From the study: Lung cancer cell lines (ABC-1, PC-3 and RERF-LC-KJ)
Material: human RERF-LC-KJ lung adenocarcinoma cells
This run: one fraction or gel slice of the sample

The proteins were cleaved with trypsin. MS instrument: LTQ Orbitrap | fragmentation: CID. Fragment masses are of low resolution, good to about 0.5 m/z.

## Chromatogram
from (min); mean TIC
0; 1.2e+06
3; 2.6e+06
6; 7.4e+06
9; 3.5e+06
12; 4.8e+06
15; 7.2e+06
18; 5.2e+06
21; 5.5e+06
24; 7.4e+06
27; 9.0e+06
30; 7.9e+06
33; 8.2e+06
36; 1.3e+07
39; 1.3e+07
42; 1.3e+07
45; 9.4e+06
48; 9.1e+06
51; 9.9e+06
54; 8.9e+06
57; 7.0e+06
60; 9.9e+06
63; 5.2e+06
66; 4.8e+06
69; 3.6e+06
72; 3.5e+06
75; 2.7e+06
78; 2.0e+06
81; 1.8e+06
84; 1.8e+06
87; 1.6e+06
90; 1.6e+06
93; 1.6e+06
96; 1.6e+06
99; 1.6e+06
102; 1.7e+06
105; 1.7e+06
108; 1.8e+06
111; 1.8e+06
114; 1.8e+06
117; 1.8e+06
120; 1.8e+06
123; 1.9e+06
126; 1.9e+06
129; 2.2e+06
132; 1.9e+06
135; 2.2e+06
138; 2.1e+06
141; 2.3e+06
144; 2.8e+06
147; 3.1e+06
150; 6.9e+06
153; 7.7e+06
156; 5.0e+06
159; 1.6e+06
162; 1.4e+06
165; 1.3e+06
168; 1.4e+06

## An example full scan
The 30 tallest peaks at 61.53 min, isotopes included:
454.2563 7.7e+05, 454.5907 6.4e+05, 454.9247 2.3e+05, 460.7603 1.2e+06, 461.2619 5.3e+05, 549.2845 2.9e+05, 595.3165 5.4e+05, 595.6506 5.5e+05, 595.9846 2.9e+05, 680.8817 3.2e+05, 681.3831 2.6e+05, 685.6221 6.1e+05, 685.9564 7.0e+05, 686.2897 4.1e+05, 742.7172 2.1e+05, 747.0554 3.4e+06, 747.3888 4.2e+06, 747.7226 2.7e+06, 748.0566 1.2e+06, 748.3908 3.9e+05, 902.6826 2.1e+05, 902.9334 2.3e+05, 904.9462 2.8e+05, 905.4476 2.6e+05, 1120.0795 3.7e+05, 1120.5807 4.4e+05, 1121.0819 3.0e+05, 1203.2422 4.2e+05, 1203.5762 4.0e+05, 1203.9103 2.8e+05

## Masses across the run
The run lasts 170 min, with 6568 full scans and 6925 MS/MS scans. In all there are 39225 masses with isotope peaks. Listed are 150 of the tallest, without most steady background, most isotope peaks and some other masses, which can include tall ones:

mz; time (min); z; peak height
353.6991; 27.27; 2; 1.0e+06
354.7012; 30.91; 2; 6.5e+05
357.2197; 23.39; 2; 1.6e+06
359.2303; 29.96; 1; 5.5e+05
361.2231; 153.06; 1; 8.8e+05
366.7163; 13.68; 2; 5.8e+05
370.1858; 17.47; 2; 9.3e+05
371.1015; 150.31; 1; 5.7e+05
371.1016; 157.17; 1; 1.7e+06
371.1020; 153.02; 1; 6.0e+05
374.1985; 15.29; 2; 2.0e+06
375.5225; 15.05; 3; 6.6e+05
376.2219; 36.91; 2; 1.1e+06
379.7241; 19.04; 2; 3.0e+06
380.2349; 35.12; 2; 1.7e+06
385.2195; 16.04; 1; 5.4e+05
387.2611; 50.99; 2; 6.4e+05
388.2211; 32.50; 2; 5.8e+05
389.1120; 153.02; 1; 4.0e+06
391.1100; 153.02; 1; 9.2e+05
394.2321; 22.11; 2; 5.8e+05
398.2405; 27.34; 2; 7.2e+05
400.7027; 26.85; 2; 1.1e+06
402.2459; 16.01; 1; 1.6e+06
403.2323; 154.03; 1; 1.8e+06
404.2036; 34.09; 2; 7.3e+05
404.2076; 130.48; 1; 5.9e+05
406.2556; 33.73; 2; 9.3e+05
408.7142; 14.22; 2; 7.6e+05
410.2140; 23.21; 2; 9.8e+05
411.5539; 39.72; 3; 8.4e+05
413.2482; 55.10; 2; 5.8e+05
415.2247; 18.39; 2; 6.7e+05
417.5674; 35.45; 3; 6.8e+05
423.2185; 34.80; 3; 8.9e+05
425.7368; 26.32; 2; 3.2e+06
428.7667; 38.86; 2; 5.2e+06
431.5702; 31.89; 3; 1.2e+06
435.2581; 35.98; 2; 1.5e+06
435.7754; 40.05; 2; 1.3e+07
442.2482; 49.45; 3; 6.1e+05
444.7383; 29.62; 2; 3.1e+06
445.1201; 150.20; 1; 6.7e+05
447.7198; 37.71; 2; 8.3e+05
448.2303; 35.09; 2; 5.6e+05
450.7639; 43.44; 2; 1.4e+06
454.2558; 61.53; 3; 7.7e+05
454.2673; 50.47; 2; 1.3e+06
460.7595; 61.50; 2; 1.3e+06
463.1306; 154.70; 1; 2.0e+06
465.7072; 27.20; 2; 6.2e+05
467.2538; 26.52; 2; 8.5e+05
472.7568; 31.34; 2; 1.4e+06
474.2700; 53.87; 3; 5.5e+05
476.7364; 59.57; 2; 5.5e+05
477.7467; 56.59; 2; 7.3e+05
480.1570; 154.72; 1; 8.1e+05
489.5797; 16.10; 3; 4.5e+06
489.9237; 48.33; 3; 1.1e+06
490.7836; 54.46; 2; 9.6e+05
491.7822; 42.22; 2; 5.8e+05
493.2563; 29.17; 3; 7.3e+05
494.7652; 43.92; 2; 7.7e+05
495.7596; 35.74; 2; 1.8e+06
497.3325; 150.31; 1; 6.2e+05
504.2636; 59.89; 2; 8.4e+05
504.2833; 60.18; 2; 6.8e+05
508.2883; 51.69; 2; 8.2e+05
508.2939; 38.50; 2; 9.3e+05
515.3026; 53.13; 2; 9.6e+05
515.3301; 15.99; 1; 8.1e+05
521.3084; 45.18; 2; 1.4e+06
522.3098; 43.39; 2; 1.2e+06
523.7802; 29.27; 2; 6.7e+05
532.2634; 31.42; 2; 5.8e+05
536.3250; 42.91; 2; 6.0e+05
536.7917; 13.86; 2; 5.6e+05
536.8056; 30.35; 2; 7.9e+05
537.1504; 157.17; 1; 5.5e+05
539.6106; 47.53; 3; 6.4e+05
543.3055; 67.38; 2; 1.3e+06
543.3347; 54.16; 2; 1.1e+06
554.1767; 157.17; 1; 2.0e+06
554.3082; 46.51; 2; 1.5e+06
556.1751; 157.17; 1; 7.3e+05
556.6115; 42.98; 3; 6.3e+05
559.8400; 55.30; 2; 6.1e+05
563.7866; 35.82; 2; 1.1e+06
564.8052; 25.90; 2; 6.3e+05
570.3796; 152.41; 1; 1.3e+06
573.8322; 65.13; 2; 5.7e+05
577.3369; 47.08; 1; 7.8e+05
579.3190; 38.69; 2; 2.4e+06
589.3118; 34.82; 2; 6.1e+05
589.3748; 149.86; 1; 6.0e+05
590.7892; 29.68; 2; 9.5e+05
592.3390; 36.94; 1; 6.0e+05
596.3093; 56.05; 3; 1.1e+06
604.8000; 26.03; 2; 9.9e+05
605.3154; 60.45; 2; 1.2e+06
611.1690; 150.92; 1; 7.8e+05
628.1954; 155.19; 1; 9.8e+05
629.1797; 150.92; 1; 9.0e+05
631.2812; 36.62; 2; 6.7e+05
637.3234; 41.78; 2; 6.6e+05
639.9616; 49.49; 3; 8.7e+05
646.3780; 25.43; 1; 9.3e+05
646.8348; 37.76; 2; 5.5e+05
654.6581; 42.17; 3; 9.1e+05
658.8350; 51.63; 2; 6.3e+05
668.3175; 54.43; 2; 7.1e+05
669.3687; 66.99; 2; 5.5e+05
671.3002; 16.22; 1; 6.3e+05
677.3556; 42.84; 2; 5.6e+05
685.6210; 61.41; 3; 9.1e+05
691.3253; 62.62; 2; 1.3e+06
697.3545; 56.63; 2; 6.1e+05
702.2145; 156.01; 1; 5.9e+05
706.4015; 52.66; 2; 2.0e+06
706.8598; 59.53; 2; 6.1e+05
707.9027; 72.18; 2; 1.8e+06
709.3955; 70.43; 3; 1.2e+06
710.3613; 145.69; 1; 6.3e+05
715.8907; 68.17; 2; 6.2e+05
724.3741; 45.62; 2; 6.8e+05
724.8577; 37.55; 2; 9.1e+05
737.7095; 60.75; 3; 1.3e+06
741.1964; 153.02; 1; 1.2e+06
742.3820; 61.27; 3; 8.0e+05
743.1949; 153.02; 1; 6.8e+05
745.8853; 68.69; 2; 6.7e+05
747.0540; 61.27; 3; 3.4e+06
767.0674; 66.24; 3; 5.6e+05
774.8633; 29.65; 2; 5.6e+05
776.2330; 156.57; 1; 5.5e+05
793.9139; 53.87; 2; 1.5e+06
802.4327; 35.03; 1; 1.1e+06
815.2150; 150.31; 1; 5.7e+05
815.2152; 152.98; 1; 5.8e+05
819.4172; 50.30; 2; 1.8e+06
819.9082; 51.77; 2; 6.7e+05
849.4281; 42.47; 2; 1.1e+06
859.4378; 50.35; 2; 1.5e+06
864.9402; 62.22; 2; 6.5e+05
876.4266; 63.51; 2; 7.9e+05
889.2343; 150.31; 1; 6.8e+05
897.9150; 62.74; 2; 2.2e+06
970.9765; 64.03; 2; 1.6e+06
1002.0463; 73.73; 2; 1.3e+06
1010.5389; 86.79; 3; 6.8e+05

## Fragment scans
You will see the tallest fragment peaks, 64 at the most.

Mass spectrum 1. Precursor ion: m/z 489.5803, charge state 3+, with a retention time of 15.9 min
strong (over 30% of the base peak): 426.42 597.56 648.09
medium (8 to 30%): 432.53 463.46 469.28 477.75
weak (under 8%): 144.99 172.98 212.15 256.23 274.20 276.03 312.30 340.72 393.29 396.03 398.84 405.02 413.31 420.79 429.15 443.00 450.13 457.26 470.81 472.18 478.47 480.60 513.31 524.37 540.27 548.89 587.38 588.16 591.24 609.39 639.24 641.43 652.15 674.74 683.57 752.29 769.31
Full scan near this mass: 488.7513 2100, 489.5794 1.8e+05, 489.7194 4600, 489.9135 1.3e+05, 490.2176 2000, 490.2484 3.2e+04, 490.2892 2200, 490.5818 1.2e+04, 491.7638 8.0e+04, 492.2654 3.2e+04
Fragment ions: 641.43 y5; 769.31 y6; 420.79 y7²⁺; 548.89 y9²⁺; 597.56 y10²⁺; 648.09 y11²⁺; 432.53 y11³⁺; 683.57 y12²⁺; 172.98 b2; 426.42 y11-H2O³⁺; 340.72 b7-H2O²⁺; 469.28 b9-H2O²⁺
Sequence: TATPQQAQEVHEK
Reliability: high, 99%
Source protein: Triosephosphate isomerase (TPI1, P60174)

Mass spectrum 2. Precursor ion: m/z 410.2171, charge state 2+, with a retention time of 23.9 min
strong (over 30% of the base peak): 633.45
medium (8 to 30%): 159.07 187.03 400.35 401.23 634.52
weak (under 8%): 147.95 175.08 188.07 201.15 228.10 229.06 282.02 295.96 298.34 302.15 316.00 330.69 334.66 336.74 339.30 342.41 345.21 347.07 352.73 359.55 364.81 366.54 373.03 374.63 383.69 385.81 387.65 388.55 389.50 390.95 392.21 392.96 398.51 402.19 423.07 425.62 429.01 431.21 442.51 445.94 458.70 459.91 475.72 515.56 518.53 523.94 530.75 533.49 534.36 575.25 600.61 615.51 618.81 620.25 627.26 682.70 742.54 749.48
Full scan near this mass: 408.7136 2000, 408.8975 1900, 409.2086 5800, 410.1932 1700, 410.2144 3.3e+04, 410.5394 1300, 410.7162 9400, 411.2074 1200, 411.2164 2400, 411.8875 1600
Fragment ions: 175.08 y1; 518.53 y4; 633.45 y5; 187.03 b2; 302.15 b3; 159.07 a2; 401.23 prec-H2O²⁺; 634.52 y5 M+1
Sequence: SVDETLR
Reliability: fairly high, 95%
Source protein: Peroxiredoxin-1 (PRDX1, Q06830) (or a close relative)

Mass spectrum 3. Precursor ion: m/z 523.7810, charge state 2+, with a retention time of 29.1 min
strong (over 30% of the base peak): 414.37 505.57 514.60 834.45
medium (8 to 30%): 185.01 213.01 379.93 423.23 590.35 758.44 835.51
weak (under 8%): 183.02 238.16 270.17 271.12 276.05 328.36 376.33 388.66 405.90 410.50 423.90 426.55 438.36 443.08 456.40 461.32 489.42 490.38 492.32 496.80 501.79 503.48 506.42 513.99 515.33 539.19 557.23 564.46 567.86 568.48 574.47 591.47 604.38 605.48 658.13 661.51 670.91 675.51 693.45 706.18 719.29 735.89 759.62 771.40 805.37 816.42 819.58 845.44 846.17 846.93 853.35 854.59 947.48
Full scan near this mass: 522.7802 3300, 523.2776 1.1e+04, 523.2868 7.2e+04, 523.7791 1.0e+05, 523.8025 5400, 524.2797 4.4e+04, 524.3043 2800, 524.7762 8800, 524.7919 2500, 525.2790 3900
Fragment ions: 276.05 y2; 604.38 y5; 719.29 y6; 834.45 y7; 947.48 y8; 213.01 b2; 443.08 b4; 771.40 b7; 816.42 y7-H2O; 185.01 a2; 514.60 prec-H2O²⁺; 605.48 y5 M+1; 835.51 y7 M+1
Sequence: VIDDTNITR
Reliability: high, 98%
Source protein: Keratin, type I cytoskeletal 18 (KRT18, P05783) (or a close relative)

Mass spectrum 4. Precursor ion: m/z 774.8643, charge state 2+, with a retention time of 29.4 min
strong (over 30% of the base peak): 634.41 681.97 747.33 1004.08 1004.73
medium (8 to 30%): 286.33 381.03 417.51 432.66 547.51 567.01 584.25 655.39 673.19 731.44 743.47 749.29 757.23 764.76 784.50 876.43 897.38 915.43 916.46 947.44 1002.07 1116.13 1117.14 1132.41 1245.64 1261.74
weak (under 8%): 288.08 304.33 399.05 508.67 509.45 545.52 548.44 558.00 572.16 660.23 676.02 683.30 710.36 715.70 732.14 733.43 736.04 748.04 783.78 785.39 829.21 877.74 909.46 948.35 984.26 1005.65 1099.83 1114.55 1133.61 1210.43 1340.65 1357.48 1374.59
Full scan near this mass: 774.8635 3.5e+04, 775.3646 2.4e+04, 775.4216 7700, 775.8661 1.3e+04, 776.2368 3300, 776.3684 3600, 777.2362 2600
Fragment ions: 304.33 y2; 547.51 y4; 634.41 y5; 747.33 y6; 876.43 y7; 947.44 y8; 1004.73 y9; 1132.41 y10; 567.01 y10²⁺; 1261.74 y11; 681.97 y12²⁺; 731.44 y13²⁺; 288.08 b3; 673.19 b7; 915.43 b9; 1245.64 b12; 1374.59 b13; 1114.55 y10-H2O; 399.05 b4-H2O; 584.25 b6-H2O; 655.39 b7-H2O; 784.50 b8-H2O; 897.38 b9-H2O; 1357.48 b13-NH3; 548.44 y4 M+1; 916.46 b9 M+1; 948.35 y8 M+1; 1005.65 y9 M+1; 1133.61 y10 M+1
Sequence: SVTEQGAELSNEER
Reliability: high, 99%
Source protein: 14-3-3 protein zeta/delta (YWHAZ, P63104)

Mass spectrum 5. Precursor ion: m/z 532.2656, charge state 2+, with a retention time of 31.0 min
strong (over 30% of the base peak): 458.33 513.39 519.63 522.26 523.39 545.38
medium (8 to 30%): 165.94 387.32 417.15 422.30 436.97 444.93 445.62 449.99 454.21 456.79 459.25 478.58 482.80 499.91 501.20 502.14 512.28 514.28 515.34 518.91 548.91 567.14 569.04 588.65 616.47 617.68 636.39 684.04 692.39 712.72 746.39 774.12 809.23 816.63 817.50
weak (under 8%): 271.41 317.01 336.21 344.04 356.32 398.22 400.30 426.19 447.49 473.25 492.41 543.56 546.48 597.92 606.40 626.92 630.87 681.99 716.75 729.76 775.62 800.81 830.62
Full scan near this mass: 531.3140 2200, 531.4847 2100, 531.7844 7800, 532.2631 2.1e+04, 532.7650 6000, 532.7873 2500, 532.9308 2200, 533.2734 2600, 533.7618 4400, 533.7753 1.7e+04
Fragment ions: 458.33 y4; 545.38 y5; 692.39 y6; 606.40 b6; 523.39 prec-H2O²⁺; 459.25 y4 M+1; 546.48 y5 M+1
Sequence: GVNTFSPEGR
Reliability: fairly high, 95%
Source protein: Proteasome subunit alpha type-5 (PSMA5, P28066)

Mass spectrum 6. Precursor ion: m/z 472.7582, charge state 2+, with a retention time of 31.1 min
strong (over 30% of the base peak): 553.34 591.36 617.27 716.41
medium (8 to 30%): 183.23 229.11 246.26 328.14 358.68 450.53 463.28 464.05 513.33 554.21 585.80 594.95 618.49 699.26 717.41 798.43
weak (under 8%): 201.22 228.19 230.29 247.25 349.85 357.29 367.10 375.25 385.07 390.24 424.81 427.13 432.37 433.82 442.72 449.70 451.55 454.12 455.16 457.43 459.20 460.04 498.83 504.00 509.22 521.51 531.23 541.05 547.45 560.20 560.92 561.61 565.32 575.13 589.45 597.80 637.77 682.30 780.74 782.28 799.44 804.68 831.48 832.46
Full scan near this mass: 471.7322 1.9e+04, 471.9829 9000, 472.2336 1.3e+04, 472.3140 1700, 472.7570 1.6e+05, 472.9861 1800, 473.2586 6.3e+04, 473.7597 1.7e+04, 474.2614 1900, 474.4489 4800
Fragment ions: 246.26 y2; 375.25 y3; 617.27 y6; 716.41 y7; 358.68 y7²⁺; 831.48 y8; 229.11 b2; 328.14 b3; 699.26 b7; 798.43 b8; 228.19 y2-H2O; 553.34 b6-NH3; 682.30 b7-NH3; 201.22 a2; 464.05 prec-H2O²⁺; 554.21 b6-NH3 M+1; 717.41 y7 M+1; 799.44 b8 M+1
Sequence: LDVGNAEVK
Reliability: high, 99%
Source protein: B-cell receptor-associated protein 31 (BCAP31, P51572)

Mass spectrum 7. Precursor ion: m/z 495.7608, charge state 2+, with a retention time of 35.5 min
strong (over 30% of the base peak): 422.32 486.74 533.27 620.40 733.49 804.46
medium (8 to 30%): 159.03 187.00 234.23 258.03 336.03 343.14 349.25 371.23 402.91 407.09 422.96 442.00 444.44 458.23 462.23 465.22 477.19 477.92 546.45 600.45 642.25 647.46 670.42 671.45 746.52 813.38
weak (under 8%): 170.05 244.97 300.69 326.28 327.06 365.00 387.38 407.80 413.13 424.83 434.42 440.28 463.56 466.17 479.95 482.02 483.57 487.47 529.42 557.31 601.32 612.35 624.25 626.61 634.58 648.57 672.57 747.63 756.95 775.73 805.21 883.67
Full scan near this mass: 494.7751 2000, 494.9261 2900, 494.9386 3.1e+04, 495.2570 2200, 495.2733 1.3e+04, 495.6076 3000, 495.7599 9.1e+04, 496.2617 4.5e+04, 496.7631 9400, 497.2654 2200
Fragment ions: 234.23 y2; 349.25 y3; 462.23 y4; 533.27 y5; 620.40 y6; 733.49 y7; 804.46 y8; 402.91 y8²⁺; 187.00 b2; 258.03 b3; 371.23 b4; 458.23 b5; 529.42 b6; 642.25 b7; 440.28 b5-H2O; 624.25 b7-H2O; 159.03 a2; 343.14 a4; 486.74 prec-H2O²⁺
Sequence: GEALSALDSK
Reliability: high, 99%
Source protein: Vesicle-trafficking protein SEC22b (SEC22B, O75396)

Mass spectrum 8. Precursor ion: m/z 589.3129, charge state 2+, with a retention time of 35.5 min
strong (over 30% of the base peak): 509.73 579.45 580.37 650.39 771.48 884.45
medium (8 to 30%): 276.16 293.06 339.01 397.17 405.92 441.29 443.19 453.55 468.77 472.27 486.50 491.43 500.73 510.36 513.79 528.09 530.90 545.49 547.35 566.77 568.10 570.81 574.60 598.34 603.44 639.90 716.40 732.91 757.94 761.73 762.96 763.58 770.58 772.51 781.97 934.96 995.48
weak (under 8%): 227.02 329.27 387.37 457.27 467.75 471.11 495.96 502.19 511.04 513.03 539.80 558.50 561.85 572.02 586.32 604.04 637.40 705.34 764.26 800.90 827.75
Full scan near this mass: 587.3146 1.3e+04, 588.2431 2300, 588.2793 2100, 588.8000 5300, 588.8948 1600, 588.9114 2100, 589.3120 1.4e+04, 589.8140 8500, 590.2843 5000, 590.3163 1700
Fragment ions: 579.45 y5; 650.39 y6; 763.58 y7; 884.45 b9; 276.16 y2-H2O; 397.17 b4-H2O; 510.36 b5-H2O; 387.37 a4
Sequence: EITALAPSTM[Oxidation]K
Reliability: high, 98%
Source protein: Actin, cytoplasmic 2 (ACTG1, P63261) (or a close relative)

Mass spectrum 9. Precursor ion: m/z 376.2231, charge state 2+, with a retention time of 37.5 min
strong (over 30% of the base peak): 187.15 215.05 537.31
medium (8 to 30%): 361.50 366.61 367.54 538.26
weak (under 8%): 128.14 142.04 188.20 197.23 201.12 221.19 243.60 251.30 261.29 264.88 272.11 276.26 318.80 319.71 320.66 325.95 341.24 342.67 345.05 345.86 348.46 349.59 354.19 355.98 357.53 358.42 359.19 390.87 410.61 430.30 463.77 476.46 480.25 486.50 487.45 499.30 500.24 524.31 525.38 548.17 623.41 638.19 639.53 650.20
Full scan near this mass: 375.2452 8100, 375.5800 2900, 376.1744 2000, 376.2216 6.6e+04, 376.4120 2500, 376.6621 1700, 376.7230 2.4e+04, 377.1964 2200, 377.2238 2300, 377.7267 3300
Fragment ions: 537.31 y5; 325.95 y6²⁺; 215.05 b2; 272.11 b3; 187.15 a2; 538.26 y5 M+1
Sequence: TLGLYGK
Reliability: medium, 70%
Alternative assignments: TLGIYGK [very low, 20%]
These differ only by I and L, which have the same mass.
Source protein: Glutathione S-transferase P (GSTP1, P09211) (or a close relative)

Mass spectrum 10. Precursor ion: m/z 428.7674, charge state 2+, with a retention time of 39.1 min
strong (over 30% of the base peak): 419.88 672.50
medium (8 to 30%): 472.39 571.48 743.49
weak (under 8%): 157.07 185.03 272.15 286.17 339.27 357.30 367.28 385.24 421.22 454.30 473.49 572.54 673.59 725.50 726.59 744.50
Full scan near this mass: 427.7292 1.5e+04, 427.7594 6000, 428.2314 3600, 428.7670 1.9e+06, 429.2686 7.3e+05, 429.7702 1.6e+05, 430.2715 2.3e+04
Fragment ions: 272.15 y2; 157.07 y1-H2O; 286.17 a3; 357.30 a4; 472.39 y4 or b5; 419.88 prec-H2O²⁺
Sequence: VTIASLPR
Reliability: medium, 70%
Source protein: Inositol 1,4,5-triphosphate receptor associated 2 (IRAG2, Q12912), if the peptide is right

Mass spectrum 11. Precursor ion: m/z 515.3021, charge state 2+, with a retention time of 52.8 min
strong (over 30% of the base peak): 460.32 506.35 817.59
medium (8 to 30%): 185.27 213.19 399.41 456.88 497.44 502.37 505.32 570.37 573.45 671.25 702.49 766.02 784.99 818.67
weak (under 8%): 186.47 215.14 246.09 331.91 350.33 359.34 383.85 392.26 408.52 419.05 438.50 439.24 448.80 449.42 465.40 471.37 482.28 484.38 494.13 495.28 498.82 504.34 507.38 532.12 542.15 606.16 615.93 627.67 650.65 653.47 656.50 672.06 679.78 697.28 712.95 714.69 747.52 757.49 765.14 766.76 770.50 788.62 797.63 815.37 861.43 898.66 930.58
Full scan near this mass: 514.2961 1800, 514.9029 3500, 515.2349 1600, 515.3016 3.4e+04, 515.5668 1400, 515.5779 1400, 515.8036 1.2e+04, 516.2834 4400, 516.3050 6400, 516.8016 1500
Fragment ions: 246.09 y2; 359.34 y3; 460.32 y4; 573.45 y5; 702.49 y6; 817.59 y7; 930.58 y8; 213.19 b2; 570.37 b5; 671.25 b6; 439.24 b4-H2O; 653.47 b6-H2O; 185.27 a2; 506.35 prec-H2O²⁺; 672.06 b6 M+1; 818.67 y7 M+1
Sequence: VLDELTLAR
Reliability: high, 99%
Source protein: Keratin, type I cytoskeletal 19 (KRT19, P08727) (or a close relative)

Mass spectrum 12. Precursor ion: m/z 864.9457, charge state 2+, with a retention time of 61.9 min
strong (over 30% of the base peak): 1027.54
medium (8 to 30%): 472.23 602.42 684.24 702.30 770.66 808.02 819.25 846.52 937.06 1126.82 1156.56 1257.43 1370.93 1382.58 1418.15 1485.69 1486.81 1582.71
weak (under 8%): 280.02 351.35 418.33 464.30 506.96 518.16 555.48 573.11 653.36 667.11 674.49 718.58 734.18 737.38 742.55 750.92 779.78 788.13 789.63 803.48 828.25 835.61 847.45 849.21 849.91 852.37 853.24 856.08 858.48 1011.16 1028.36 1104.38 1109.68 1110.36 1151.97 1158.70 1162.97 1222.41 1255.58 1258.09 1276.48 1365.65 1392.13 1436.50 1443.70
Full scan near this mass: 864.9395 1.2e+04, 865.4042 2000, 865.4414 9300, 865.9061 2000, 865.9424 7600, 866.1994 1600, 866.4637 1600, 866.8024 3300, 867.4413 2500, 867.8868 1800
Fragment ions: 418.33 y4; 602.42 y6; 1027.54 y10; 1156.56 y11; 1257.43 y12; 1370.93 y13; 1485.69 y14; 808.02 y15²⁺; 472.23 b4; 573.11 b5; 702.30 b6; 1382.58 b13; 1582.71 b15; 684.24 b6-H2O; 1110.36 b10-NH3; 1222.41 b11-H2O; 1365.65 b13-NH3; 856.08 prec-H2O²⁺; 1028.36 y10 M+1; 1486.81 y14 M+1
Sequence: NEDITEPQSILAAAEK
Reliability: fairly high, 90%
Source protein: Glutathione S-transferase kappa 1 (GSTK1, Q9Y2Q3)

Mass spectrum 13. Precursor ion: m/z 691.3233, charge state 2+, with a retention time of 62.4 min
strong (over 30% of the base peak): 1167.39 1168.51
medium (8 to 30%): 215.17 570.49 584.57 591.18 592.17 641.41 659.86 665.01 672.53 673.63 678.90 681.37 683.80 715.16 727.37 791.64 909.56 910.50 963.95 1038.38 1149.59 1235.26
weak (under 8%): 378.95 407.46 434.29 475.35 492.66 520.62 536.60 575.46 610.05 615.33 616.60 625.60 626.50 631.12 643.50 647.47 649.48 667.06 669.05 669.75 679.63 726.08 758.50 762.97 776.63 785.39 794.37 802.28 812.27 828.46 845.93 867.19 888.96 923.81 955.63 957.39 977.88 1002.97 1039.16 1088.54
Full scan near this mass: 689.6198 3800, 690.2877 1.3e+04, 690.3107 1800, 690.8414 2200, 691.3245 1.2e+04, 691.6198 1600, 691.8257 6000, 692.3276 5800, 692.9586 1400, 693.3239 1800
Fragment ions: 665.01 y5; 794.37 y6; 909.56 y7; 1038.38 y8; 1167.39 y9; 584.57 y9²⁺; 215.17 b2; 1088.54 b9; 1235.26 b10; 957.39 b8-H2O; 1168.51 y9 M+1
Sequence: TLEEDEEELFK
Reliability: high, 99%
Source protein: Ran-specific GTPase-activating protein (RANBP1, P43487)

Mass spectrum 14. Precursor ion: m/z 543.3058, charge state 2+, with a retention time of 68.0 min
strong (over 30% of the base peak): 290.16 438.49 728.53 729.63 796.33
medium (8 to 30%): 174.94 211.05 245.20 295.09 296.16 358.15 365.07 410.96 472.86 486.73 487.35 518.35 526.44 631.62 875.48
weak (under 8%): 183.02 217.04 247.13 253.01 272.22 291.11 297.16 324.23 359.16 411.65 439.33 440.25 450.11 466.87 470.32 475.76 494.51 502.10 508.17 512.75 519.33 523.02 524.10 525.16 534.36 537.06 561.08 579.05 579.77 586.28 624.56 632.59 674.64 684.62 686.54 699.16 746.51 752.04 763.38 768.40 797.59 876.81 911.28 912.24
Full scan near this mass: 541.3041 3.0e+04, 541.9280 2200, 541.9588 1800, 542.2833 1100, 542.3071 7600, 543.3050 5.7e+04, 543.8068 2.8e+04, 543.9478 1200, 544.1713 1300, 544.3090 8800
Fragment ions: 174.94 y1; 290.16 y2; 518.35 y4; 631.62 y5; 728.53 y6; 365.07 y6²⁺; 875.48 y7; 438.49 y7²⁺; 486.73 y8²⁺; 211.05 b2; 358.15 b3; 796.33 b7; 272.22 y2-H2O; 359.16 b3 M+1; 519.33 y4 M+1; 729.63 y6 M+1
Sequence: LPFPIIDDR
Reliability: high, 99%
Source protein: Peroxiredoxin-6 (PRDX6, P30041)

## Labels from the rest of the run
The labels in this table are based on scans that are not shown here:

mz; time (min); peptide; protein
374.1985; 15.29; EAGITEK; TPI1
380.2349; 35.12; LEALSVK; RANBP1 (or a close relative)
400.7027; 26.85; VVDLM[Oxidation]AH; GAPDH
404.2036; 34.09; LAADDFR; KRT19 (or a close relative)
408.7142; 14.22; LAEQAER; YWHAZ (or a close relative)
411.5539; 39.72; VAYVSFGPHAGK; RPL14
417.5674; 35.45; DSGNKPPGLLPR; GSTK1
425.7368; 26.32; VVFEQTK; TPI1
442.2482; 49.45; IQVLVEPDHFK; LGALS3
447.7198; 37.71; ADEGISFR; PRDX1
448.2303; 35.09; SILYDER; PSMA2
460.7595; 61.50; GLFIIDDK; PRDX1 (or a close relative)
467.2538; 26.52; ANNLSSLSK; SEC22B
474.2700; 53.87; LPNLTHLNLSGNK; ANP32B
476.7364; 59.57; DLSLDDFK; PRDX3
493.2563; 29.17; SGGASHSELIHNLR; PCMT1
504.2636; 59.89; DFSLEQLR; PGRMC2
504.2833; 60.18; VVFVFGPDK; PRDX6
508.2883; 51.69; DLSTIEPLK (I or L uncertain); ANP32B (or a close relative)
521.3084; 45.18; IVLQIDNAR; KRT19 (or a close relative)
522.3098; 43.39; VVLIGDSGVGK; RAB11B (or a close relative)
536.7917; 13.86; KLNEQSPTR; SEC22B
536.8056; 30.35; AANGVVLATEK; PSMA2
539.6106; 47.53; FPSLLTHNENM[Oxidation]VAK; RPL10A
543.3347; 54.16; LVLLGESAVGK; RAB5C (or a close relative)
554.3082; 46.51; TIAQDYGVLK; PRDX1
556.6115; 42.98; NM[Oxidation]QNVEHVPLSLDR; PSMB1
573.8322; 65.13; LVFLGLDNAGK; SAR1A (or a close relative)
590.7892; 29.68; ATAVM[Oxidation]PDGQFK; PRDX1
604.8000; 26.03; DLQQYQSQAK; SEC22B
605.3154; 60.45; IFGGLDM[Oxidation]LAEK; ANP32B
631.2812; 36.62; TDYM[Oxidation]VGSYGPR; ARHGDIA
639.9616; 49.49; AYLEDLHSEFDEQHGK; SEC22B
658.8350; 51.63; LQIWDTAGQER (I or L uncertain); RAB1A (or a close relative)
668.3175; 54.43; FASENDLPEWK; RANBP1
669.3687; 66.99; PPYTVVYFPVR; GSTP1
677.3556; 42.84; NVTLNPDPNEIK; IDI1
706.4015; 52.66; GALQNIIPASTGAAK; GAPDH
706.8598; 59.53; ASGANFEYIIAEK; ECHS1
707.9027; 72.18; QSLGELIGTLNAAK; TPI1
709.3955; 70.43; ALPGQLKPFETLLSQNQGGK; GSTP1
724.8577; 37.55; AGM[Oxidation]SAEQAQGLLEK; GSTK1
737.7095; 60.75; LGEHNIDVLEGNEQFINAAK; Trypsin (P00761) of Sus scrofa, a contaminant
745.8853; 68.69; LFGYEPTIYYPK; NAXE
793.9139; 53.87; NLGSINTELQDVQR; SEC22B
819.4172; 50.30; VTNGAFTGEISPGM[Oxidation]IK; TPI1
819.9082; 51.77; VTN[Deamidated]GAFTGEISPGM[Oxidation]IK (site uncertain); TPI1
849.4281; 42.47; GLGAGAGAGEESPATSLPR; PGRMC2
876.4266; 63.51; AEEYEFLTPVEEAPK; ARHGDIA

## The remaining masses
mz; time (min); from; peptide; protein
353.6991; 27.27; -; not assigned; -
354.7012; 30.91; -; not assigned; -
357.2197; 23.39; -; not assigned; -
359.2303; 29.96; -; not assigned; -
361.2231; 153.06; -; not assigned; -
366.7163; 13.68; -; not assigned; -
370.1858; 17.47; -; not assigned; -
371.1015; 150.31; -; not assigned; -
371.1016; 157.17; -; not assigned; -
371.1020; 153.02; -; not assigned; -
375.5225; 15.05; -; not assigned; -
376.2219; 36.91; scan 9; TLGLYGK (I or L uncertain); GSTP1 (or a close relative)
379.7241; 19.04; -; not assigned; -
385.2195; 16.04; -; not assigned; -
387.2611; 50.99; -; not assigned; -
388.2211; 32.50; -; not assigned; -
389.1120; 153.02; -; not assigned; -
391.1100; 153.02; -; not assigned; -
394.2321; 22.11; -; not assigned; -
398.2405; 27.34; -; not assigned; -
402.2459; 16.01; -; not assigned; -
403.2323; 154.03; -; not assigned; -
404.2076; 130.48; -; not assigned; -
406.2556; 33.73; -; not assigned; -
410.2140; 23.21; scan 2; SVDETLR; PRDX1 (or a close relative)
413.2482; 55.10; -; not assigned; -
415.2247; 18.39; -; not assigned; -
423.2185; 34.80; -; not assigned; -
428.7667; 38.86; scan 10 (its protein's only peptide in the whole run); VTIASLPR (uncertain); IRAG2, if the peptide is right (rests on one peptide)
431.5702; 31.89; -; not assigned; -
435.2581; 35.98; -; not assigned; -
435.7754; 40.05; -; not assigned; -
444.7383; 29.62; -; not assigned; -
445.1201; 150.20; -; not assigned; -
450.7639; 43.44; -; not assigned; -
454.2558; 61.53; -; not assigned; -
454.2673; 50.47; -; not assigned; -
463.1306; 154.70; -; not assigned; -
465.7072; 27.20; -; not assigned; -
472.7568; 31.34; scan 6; LDVGNAEVK; BCAP31
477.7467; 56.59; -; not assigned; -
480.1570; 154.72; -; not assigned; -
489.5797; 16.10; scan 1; TATPQQAQEVHEK; TPI1
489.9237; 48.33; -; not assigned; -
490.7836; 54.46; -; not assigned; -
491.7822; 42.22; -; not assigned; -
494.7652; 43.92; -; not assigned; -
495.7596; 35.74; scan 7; GEALSALDSK; SEC22B
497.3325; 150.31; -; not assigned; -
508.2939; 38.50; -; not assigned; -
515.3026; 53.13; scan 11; VLDELTLAR; KRT19 (or a close relative)
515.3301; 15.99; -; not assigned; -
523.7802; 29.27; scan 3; VIDDTNITR; KRT18 (or a close relative)
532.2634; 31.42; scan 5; GVNTFSPEGR; PSMA5
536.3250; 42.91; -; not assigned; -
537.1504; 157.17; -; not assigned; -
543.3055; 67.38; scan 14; LPFPIIDDR; PRDX6
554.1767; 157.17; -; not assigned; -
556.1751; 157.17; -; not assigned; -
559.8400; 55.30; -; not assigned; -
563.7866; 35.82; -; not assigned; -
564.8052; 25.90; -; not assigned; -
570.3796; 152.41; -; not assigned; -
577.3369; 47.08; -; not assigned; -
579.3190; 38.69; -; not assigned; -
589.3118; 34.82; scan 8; EITALAPSTM[Oxidation]K; ACTG1 (or a close relative)
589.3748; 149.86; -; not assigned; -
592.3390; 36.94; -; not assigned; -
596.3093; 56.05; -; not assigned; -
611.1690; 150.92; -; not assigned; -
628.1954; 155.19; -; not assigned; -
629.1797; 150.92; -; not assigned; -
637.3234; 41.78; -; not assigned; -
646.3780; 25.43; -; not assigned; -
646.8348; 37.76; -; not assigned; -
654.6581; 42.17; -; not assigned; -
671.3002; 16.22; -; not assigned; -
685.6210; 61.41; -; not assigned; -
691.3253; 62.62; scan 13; TLEEDEEELFK; RANBP1
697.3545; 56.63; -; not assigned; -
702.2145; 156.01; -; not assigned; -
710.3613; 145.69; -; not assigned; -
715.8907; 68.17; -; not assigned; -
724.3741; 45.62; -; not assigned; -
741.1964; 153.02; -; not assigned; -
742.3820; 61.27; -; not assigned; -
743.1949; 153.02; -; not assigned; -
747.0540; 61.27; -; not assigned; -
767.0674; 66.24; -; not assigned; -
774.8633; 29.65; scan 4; SVTEQGAELSNEER; YWHAZ
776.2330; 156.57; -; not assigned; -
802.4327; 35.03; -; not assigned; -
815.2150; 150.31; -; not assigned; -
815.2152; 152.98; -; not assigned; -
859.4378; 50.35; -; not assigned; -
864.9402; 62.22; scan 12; NEDITEPQSILAAAEK; GSTK1
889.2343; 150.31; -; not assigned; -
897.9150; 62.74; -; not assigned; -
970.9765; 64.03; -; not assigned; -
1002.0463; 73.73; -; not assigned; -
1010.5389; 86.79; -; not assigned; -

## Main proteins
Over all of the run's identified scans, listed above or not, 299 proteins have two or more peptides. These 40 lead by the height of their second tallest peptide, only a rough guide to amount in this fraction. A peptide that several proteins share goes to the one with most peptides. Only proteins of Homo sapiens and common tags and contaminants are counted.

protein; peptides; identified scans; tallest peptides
Triosephosphate isomerase (TPI1, P60174); 20; 62; 4.5e+06 4.2e+06 3.2e+06
Vesicle-trafficking protein SEC22b (SEC22B, O75396); 11; 28; 1.8e+06 1.5e+06 1.0e+06
Peroxiredoxin-1 (PRDX1, Q06830); 10; 21; 1.5e+06 1.5e+06 1.3e+06
Ran-specific GTPase-activating protein (RANBP1, P43487); 7; 9; 1.7e+06 1.5e+06 1.3e+06
Glyceraldehyde-3-phosphate dehydrogenase (GAPDH, P04406); 13; 26; 2.0e+06 1.4e+06 1.1e+06
Trypsin (P00761, Sus scrofa), a common contaminant; 10; 20; 8.8e+06 1.3e+06 1.1e+06
Glutathione S-transferase P (GSTP1, P09211); 17; 31; 1.2e+06 1.1e+06 5.5e+05
Keratin, type I cytoskeletal 19 (KRT19, P08727); 21; 33; 1.4e+06 9.6e+05 7.3e+05
Membrane-associated progesterone receptor component 2 (PGRMC2, O15173); 8; 13; 1.1e+06 8.4e+05 2.6e+05
Peroxiredoxin-6 (PRDX6, P30041); 11; 17; 1.3e+06 8.3e+05 6.8e+05
Acidic leucine-rich nuclear phosphoprotein 32 family member B (ANP32B, Q92688); 5; 6; 1.2e+06 8.2e+05 7.2e+05
Glutathione S-transferase kappa 1 (GSTK1, Q9Y2Q3); 12; 19; 9.1e+05 6.8e+05 6.5e+05
Rho GDP-dissociation inhibitor 1 (ARHGDIA, P52565); 9; 14; 7.9e+05 6.7e+05 5.2e+05
Large ribosomal subunit protein uL1 (RPL10A, P62906); 7; 10; 1.0e+06 6.4e+05 2.3e+05
Ras-related protein Rab-1A (RAB1A, P62820); 12; 17; 1.0e+06 6.3e+05 3.2e+05
14-3-3 protein zeta/delta (YWHAZ, P63104); 10; 13; 7.6e+05 5.6e+05 4.9e+05
Proteasome subunit alpha type-2 (PSMA2, P25787); 8; 12; 7.9e+05 5.6e+05 5.4e+05
Thioredoxin-dependent peroxide reductase, mitochondrial (PRDX3, P30048); 8; 14; 7.3e+05 5.5e+05 4.3e+05
Actin, cytoplasmic 2 (ACTG1, P63261) (or a close relative); 10; 15; 6.1e+05 5.4e+05 5.2e+05
Keratin, type II cytoskeletal 8 (KRT8, P05787); 17; 24; 5.2e+05 5.1e+05 4.3e+05
Ras-related protein Rab-11B (RAB11B, Q15907); 8; 12; 1.2e+06 5.1e+05 4.1e+05
Galectin-3 (LGALS3, P17931); 6; 9; 6.1e+05 5.1e+05 4.7e+05
Elongation factor 1-alpha 1 (EEF1A1, P68104) (or a close relative); 5; 6; 6.1e+05 5.1e+05 1.9e+05
GTP-binding nuclear protein Ran (RAN, P62826); 6; 7; 6.5e+05 5.0e+05 4.4e+05
Proteasome subunit beta type-1 (PSMB1, P20618); 8; 12; 6.3e+05 4.7e+05 4.6e+05
Proteasome subunit alpha type-6 (PSMA6, P60900); 10; 14; 8.1e+05 4.5e+05 3.2e+05
Phosphoglycerate mutase 1 (PGAM1, P18669); 10; 13; 4.6e+05 4.2e+05 4.0e+05
NAD(P)H-hydrate epimerase (NAXE, Q8NCW5); 5; 7; 6.7e+05 4.2e+05 8.7e+04
B-cell receptor-associated protein 31 (BCAP31, P51572); 11; 15; 1.4e+06 4.1e+05 2.9e+05
Calpain small subunit 1 (CAPNS1, P04632); 6; 10; 5.0e+05 4.1e+05 2.1e+05
Heat shock protein beta-1 (HSPB1, P04792); 7; 14; 5.0e+05 4.0e+05 2.8e+05
Enoyl-CoA hydratase, mitochondrial (ECHS1, P30084); 14; 20; 6.1e+05 3.9e+05 3.2e+05
Electron transfer flavoprotein subunit beta (ETFB, P38117); 10; 16; 4.3e+05 3.9e+05 3.4e+05
Large ribosomal subunit protein eL13 (RPL13, P26373); 7; 10; 5.4e+05 3.9e+05 3.9e+05
Large ribosomal subunit protein eL19 (RPL19, P84098); 3; 3; 5.0e+05 3.8e+05 9.3e+04
Keratin, type I cytoskeletal 18 (KRT18, P05783); 16; 20; 6.7e+05 3.7e+05 3.7e+05
Cytochrome b-c1 complex subunit Rieske, mitochondrial (UQCRFS1, P47985); 4; 5; 3.9e+05 3.7e+05 1.2e+05
RNA transcription, translation and transport factor protein (RTRAF, Q9Y224); 8; 10; 4.0e+05 3.6e+05 2.4e+05
Tumor protein D54 (TPD52L2, O43399); 10; 10; 3.6e+05 3.4e+05 2.3e+05
Persulfide dioxygenase ETHE1, mitochondrial (ETHE1, O95571); 7; 8; 3.9e+05 3.4e+05 1.1e+05